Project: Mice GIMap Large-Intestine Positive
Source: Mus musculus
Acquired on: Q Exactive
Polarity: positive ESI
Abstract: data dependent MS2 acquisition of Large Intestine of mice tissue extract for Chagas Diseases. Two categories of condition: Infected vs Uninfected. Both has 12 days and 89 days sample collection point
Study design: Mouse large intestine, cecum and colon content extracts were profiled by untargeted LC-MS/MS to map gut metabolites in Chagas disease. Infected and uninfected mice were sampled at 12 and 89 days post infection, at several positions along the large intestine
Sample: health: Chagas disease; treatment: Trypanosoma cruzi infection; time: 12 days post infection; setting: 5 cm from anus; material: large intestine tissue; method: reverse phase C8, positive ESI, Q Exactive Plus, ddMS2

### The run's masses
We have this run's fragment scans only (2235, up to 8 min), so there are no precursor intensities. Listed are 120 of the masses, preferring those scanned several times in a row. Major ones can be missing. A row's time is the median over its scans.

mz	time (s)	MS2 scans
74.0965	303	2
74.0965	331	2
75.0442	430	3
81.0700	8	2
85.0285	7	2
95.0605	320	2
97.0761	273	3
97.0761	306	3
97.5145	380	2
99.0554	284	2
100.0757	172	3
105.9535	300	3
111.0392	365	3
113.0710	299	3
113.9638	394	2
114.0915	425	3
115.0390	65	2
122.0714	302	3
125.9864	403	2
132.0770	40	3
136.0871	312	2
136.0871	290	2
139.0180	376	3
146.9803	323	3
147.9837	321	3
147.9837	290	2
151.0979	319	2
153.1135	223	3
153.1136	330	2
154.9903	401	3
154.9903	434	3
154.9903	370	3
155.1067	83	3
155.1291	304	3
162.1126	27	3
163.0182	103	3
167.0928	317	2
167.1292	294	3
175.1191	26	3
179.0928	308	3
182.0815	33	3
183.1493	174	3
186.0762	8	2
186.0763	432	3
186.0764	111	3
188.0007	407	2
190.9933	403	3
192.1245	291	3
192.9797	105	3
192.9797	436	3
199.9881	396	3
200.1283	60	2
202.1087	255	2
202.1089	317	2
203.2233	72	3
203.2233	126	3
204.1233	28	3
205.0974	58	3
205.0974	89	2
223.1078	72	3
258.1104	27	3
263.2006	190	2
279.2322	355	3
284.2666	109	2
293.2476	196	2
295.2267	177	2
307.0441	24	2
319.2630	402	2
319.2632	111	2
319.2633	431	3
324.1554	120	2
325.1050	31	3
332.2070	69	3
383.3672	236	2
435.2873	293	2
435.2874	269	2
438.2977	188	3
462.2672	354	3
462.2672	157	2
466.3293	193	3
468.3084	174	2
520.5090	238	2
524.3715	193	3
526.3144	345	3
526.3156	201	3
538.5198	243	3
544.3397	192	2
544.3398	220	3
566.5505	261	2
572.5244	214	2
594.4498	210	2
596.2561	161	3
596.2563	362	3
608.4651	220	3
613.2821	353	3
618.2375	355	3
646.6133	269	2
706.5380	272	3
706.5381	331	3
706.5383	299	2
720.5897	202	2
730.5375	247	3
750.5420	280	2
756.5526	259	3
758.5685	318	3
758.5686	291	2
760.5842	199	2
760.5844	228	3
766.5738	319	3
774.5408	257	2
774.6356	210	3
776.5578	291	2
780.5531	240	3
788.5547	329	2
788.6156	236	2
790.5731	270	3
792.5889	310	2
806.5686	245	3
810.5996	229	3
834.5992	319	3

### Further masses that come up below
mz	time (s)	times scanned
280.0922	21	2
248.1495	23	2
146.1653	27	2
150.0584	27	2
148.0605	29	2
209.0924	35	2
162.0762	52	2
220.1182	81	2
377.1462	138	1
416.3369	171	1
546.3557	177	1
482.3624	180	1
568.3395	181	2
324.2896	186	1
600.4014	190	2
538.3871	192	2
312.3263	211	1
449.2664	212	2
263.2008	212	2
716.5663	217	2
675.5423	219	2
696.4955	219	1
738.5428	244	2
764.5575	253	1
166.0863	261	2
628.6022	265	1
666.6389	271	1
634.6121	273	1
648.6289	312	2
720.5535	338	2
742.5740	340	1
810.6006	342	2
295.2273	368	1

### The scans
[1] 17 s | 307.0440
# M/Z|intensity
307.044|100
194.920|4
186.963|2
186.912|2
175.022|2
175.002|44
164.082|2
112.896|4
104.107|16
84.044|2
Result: Mass differences fit C5H8O4 to 175.002. [M+K]+ of C10H12N4O5; best candidate, uncertain: Inosine, O=c1nc[nH]c2c1ncn2C1OC(CO)C(O)C1O. Another ion of the same compound would help confirm this.

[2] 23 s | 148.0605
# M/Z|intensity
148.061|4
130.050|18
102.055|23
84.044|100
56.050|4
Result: Losses: H2O (water) to 130.050, CH2O2 (formic acid (or H2O + CO)) to 102.055. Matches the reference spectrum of glutamic acid. Formula C5H9NO4, ion [M+H]+, structure NC(CCC(=O)O)C(=O)O.

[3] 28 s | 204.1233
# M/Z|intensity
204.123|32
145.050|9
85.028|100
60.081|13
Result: Neutral losses: C3H9N (trimethylamine) to 145.050. Marker ions: 85.028 acylcarnitine marker, 60.081 protonated trimethylamine. [M+H]+ of Acetylcarnitine (C9H17NO4); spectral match. CC(=O)OC(CC(=O)[O-])C[N+](C)(C)C

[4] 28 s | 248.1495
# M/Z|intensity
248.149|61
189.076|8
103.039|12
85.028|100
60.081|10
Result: The precursor loses C3H9N (trimethylamine) to 189.076. Diagnostic: 85.028 acylcarnitine marker, 60.081 protonated trimethylamine. [M+H]+ of CAR 4:0;O, C11H21NO5; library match, given at the level the spectrum supports.

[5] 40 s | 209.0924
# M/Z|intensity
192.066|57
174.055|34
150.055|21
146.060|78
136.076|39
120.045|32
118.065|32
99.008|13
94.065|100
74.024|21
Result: Assigned ions: 192.066 C10H10NO3+, 174.055 C10H8NO2+, 146.060 C9H8NO+, 136.076 C8H10NO+, 120.045 C7H6NO+, 94.065 C6H8N+. Neutral formula C10H12N2O3 ([M+H]+); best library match Kynurenine, SMILES Nc1ccccc1C(=O)CC(N)C(=O)O.

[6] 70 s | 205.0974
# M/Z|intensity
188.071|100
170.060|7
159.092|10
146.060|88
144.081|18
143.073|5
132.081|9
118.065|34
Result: Losses: H3N (ammonia) to 188.071, CH2O2 (formic acid (or H2O + CO)) to 159.092. Characteristic ions: 159.092 tryptophan immonium. Level 2: Tryptophan | C11H12N2O2 | [M+H]+ | NC(Cc1c[nH]c2ccccc12)C(=O)O

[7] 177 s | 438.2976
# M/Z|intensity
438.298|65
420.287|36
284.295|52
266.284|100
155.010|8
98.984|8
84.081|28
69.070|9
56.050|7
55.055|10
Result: Neutral losses: H2O (water) to 420.287. C21H44NO6P, [M+H]+: LPE O-16:1 or an isomer (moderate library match).

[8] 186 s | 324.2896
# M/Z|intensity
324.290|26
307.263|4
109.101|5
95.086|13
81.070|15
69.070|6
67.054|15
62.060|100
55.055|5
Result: Assigned ions: 81.070 C6H9+, 67.054 C5H7+, 62.060 C2H8NO+. Lipid NAE 18:2 (C20H37NO2, [M+H]+); chains and positions are not fixed.

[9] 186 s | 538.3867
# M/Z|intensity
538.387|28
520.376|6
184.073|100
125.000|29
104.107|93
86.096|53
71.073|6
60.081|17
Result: Fragment formulas: 184.073 C5H15NO4P+, 104.107 C5H14NO+, 86.096 C5H12N+. lysophosphatidylcholine; LPC 19:0; C27H56NO7P; [M+H]+.

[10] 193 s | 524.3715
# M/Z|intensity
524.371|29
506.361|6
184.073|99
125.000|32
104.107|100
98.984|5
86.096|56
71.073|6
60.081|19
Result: Assigned ions: 184.073 C5H15NO4P+, 125.000 C2H6O4P+, 104.107 C5H14NO+, 86.096 C5H12N+. LPC 18:0, C26H54NO7P, [M+H]+; lysophosphatidylcholine by its class-specific fragments.

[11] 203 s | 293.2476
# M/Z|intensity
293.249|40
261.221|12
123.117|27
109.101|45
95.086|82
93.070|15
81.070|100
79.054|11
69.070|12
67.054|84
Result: Mass differences fit CH4O to 261.221. Peaks explained: 109.101 C8H13+, 95.086 C7H11+, 81.070 C6H9+, 67.054 C5H7+. A weak lead: FA 18:3 methyl ester, C19H32O2, [M+H]+.

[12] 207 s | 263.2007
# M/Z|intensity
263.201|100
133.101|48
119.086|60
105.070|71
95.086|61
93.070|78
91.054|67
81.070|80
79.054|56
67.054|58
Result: Peaks explained: 105.070 C8H9+, 93.070 C7H9+, 81.070 C6H9+. A weak lead: FA 17:3;O, C17H28O3, [M+H-H2O]+.

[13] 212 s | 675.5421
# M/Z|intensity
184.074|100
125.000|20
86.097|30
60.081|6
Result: Assigned product ions: 184.074 C5H15NO4P+, 125.000 C2H6O4P+, 86.097 C5H12N+, 60.081 C3H10N+. Fragments are those of a sphingomyelin. Mass fits SM 32:1;O2, C37H75N2O6P, as [M+H]+.

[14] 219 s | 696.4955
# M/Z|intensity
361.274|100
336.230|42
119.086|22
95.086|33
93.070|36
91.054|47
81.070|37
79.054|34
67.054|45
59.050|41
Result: Fragment formulas: 361.274 C23H37O3+, 336.230 C16H35NO4P+, 91.054 C7H7+, 81.070 C6H9+, 67.054 C5H7+, 59.050 C3H7O+. Lipid PE O-34:5 (C39H70NO7P, [M+H]+); chains and positions are not fixed.

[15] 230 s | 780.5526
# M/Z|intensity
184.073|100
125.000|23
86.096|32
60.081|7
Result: Assigned ions: 184.073 C5H15NO4P+, 125.000 C2H6O4P+, 86.096 C5H12N+, 60.081 C3H10N+. Level 3: PC 36:5 | C44H78NO8P | [M+H]+.

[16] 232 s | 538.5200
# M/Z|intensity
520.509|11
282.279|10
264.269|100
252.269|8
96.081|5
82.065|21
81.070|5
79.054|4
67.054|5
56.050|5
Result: Fragments: 520.509 C34H66NO2+, 264.269 C18H34N+, 82.065 C5H8N+. ceramide; Cer 18:1;O2/16:0; C34H67NO3; [M+H]+.

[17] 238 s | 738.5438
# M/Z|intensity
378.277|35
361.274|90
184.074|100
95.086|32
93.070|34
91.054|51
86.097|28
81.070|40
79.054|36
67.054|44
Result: Fragments: 361.274 C23H37O3+, 184.074 C5H15NO4P+. [M+H]+ of PC O-34:5, C42H76NO7P (rule-based lipid annotation).

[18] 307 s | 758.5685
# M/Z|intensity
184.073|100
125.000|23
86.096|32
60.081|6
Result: Assigned product ions: 184.073 C5H15NO4P+, 125.000 C2H6O4P+, 86.096 C5H12N+, 60.081 C3H10N+. [M+H]+ of PC 34:2, C42H80NO8P (rule-based lipid annotation).

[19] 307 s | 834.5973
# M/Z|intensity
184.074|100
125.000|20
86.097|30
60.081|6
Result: Fragments: 184.074 C5H15NO4P+, 86.097 C5H12N+. Fragments are those of a phosphatidylcholine. Mass fits PC 40:6, C48H84NO8P, as [M+H]+.

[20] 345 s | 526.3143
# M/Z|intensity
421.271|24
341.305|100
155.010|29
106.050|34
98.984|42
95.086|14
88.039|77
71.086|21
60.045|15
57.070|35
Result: A weak lead: LPS 18:0, C24H48NO9P, [M+H]+.

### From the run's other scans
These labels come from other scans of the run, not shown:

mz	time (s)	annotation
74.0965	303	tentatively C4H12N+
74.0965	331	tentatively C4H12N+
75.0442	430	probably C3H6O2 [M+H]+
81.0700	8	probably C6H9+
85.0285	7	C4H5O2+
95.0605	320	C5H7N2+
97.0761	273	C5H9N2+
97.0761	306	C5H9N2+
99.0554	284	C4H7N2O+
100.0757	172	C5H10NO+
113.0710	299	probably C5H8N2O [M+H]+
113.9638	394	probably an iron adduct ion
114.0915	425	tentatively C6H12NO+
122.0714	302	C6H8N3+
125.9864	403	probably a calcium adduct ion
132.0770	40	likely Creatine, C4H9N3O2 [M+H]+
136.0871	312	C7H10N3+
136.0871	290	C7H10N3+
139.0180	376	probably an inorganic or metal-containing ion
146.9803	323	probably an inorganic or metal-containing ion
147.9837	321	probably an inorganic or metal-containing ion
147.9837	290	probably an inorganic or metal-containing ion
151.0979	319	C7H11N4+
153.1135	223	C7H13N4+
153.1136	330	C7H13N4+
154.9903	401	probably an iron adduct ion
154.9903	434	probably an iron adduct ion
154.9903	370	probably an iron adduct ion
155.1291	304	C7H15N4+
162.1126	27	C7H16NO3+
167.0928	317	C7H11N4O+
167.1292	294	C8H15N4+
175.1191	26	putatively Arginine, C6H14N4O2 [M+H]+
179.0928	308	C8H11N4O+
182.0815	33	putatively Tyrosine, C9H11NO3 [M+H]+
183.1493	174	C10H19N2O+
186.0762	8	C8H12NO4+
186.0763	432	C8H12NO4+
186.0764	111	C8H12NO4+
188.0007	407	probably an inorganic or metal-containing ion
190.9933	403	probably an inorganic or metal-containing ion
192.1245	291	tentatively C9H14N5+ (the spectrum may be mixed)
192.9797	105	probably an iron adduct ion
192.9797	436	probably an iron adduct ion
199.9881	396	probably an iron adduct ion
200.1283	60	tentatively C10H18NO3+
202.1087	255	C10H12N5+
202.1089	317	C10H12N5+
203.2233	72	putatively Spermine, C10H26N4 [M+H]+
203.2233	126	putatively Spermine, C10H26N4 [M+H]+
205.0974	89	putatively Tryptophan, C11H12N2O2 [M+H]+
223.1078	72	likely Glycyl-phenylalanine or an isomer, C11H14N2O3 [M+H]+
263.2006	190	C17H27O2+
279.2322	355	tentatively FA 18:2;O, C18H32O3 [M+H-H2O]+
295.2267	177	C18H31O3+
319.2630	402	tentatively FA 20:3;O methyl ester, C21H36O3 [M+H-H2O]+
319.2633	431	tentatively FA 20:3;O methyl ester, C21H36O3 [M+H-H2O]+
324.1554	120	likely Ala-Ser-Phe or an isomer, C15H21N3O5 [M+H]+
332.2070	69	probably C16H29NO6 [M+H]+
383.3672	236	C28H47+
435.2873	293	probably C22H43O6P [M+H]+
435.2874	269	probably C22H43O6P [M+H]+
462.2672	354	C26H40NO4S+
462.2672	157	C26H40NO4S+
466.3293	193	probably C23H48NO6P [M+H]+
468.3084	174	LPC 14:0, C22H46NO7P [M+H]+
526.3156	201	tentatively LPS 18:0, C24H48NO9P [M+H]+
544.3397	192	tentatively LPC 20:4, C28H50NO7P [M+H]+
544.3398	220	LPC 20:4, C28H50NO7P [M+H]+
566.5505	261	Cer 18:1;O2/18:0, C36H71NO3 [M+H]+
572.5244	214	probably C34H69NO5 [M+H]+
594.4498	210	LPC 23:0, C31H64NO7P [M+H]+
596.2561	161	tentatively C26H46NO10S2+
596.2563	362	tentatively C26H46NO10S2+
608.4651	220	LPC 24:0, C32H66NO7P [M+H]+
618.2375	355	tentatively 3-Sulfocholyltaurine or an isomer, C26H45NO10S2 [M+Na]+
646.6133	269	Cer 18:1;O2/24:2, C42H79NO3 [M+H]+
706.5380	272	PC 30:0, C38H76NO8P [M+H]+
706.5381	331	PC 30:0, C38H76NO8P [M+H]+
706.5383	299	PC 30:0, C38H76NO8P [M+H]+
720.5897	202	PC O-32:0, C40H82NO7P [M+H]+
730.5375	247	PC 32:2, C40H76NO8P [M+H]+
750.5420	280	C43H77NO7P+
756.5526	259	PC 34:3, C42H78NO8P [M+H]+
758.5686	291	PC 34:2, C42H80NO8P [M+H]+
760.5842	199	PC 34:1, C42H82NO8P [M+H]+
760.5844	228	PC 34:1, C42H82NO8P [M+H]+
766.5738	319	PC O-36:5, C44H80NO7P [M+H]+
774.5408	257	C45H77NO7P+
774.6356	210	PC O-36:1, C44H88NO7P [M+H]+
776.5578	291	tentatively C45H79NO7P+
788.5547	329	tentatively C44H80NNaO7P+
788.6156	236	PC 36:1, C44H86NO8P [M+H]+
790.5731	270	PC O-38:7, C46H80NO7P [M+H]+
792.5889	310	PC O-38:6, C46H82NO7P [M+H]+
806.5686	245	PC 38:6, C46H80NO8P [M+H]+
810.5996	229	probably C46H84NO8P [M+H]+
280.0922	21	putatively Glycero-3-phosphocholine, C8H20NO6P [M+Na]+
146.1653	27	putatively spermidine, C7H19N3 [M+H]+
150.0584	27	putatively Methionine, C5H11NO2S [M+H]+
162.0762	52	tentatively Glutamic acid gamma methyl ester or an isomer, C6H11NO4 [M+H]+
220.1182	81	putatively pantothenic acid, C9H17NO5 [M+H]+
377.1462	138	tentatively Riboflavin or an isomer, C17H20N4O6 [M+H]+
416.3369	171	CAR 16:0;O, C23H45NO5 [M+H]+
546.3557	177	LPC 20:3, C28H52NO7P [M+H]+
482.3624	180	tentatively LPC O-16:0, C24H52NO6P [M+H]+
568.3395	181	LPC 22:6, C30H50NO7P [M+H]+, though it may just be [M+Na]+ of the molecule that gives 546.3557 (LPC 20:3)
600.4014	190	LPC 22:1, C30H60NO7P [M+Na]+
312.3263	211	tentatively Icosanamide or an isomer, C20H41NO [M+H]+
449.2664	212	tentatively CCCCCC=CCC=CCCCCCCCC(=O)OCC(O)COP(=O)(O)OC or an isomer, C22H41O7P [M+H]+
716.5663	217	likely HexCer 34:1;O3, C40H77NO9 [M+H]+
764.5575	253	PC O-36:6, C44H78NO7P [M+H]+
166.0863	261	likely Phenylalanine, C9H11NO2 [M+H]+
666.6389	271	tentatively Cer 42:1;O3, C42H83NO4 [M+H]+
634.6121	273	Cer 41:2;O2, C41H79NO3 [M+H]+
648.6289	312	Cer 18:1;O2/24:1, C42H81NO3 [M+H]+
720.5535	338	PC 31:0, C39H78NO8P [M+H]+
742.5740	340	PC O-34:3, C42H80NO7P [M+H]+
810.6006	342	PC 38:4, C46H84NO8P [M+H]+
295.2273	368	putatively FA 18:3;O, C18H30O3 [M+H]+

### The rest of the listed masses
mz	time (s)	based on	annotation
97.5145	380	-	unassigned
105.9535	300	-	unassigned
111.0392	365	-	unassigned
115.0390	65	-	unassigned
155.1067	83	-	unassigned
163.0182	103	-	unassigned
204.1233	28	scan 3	putatively Acetylcarnitine, C9H17NO4 [M+H]+
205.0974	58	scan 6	putatively Tryptophan, C11H12N2O2 [M+H]+
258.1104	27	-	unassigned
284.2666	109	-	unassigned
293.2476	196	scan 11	tentatively FA 18:3 methyl ester, C19H32O2 [M+H]+
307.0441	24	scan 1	tentatively Inosine, C10H12N4O5 [M+K]+
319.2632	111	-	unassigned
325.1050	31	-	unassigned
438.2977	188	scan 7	tentatively LPE O-16:1 or an isomer, C21H44NO6P [M+H]+
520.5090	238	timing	probably [M+H-H2O]+ of the molecule that gives 538.5198 (Cer 18:1;O2/16:0)
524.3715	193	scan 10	LPC 18:0, C26H54NO7P [M+H]+
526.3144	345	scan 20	tentatively LPS 18:0, C24H48NO9P [M+H]+
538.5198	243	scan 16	Cer 18:1;O2/16:0, C34H67NO3 [M+H]+
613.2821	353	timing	probably [M+NH4]+ of the molecule that gives 618.2375 (tentatively 3-Sulfocholyltaurine or an isomer)
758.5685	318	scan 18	PC 34:2, C42H80NO8P [M+H]+
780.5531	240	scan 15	PC 36:5, C44H78NO8P [M+H]+
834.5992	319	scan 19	PC 40:6, C48H84NO8P [M+H]+
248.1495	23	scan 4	putatively CAR 4:0;O, C11H21NO5 [M+H]+
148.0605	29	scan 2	putatively glutamic acid, C5H9NO4 [M+H]+
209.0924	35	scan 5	putatively Kynurenine, C10H12N2O3 [M+H]+
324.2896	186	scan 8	NAE 18:2, C20H37NO2 [M+H]+
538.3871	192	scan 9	LPC 19:0, C27H56NO7P [M+H]+
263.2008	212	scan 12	tentatively FA 17:3;O, C17H28O3 [M+H-H2O]+
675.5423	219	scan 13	SM 32:1;O2, C37H75N2O6P [M+H]+
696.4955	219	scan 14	PE O-34:5, C39H70NO7P [M+H]+
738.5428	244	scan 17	PC O-34:5, C42H76NO7P [M+H]+
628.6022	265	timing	probably [M+H-H2O]+ of the molecule that gives 646.6133 (Cer 18:1;O2/24:2)

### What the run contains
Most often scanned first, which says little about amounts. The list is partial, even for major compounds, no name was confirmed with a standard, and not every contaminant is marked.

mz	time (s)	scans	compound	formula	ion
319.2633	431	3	tentatively FA 20:3;O methyl ester	C21H36O3	[M+H-H2O]+
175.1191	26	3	putatively Arginine	C6H14N4O2	[M+H]+
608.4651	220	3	LPC 24:0	C32H66NO7P	[M+H]+
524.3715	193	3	LPC 18:0	C26H54NO7P	[M+H]+
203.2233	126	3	putatively Spermine	C10H26N4	[M+H]+
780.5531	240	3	PC 36:5	C44H78NO8P	[M+H]+
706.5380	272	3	PC 30:0	C38H76NO8P	[M+H]+
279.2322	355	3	tentatively FA 18:2;O	C18H32O3	[M+H-H2O]+
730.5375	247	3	PC 32:2	C40H76NO8P	[M+H]+
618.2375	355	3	tentatively 3-Sulfocholyltaurine or an isomer	C26H45NO10S2	[M+Na]+
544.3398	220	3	LPC 20:4	C28H50NO7P	[M+H]+
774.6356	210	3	PC O-36:1	C44H88NO7P	[M+H]+
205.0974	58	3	putatively Tryptophan	C11H12N2O2	[M+H]+
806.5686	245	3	PC 38:6	C46H80NO8P	[M+H]+
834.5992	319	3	PC 40:6	C48H84NO8P	[M+H]+
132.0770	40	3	likely Creatine	C4H9N3O2	[M+H]+
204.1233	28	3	putatively Acetylcarnitine	C9H17NO4	[M+H]+
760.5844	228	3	PC 34:1	C42H82NO8P	[M+H]+
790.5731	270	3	PC O-38:7	C46H80NO7P	[M+H]+
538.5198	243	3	Cer 18:1;O2/16:0	C34H67NO3	[M+H]+
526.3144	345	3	tentatively LPS 18:0	C24H48NO9P	[M+H]+
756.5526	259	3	PC 34:3	C42H78NO8P	[M+H]+
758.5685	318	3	PC 34:2	C42H80NO8P	[M+H]+
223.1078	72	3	likely Glycyl-phenylalanine or an isomer	C11H14N2O3	[M+H]+
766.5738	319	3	PC O-36:5	C44H80NO7P	[M+H]+
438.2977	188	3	tentatively LPE O-16:1 or an isomer	C21H44NO6P	[M+H]+
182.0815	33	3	putatively Tyrosine	C9H11NO3	[M+H]+
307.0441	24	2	tentatively Inosine	C10H12N4O5	[M+K]+
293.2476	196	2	tentatively FA 18:3 methyl ester	C19H32O2	[M+H]+
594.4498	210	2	LPC 23:0	C31H64NO7P	[M+H]+
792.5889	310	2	PC O-38:6	C46H82NO7P	[M+H]+
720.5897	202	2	PC O-32:0	C40H82NO7P	[M+H]+
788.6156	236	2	PC 36:1	C44H86NO8P	[M+H]+
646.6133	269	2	Cer 18:1;O2/24:2	C42H79NO3	[M+H]+
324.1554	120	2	likely Ala-Ser-Phe or an isomer	C15H21N3O5	[M+H]+
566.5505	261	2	Cer 18:1;O2/18:0	C36H71NO3	[M+H]+
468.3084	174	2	LPC 14:0	C22H46NO7P	[M+H]+
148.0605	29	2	putatively glutamic acid	C5H9NO4	[M+H]+
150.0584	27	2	putatively Methionine	C5H11NO2S	[M+H]+
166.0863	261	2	likely Phenylalanine	C9H11NO2	[M+H]+
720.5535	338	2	PC 31:0	C39H78NO8P	[M+H]+
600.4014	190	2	LPC 22:1	C30H60NO7P	[M+Na]+
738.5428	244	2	PC O-34:5	C42H76NO7P	[M+H]+
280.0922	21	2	putatively Glycero-3-phosphocholine	C8H20NO6P	[M+Na]+
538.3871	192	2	LPC 19:0	C27H56NO7P	[M+H]+
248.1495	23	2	putatively CAR 4:0;O	C11H21NO5	[M+H]+
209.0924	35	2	putatively Kynurenine	C10H12N2O3	[M+H]+
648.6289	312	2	Cer 18:1;O2/24:1	C42H81NO3	[M+H]+
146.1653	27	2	putatively spermidine	C7H19N3	[M+H]+
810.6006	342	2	PC 38:4	C46H84NO8P	[M+H]+
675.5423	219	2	SM 32:1;O2	C37H75N2O6P	[M+H]+
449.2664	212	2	tentatively CCCCCC=CCC=CCCCCCCCC(=O)OCC(O)COP(=O)(O)OC or an isomer	C22H41O7P	[M+H]+
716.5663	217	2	likely HexCer 34:1;O3	C40H77NO9	[M+H]+
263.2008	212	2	tentatively FA 17:3;O	C17H28O3	[M+H-H2O]+
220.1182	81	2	putatively pantothenic acid	C9H17NO5	[M+H]+
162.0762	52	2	tentatively Glutamic acid gamma methyl ester or an isomer	C6H11NO4	[M+H]+
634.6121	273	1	Cer 41:2;O2	C41H79NO3	[M+H]+
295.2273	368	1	putatively FA 18:3;O	C18H30O3	[M+H]+
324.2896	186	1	NAE 18:2	C20H37NO2	[M+H]+
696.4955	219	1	PE O-34:5	C39H70NO7P	[M+H]+
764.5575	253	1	PC O-36:6	C44H78NO7P	[M+H]+
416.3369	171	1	CAR 16:0;O	C23H45NO5	[M+H]+
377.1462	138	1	tentatively Riboflavin or an isomer	C17H20N4O6	[M+H]+
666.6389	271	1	tentatively Cer 42:1;O3	C42H83NO4	[M+H]+
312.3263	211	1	tentatively Icosanamide or an isomer	C20H41NO	[M+H]+
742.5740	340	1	PC O-34:3	C42H80NO7P	[M+H]+
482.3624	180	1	tentatively LPC O-16:0	C24H52NO6P	[M+H]+
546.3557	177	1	LPC 20:3	C28H52NO7P	[M+H]+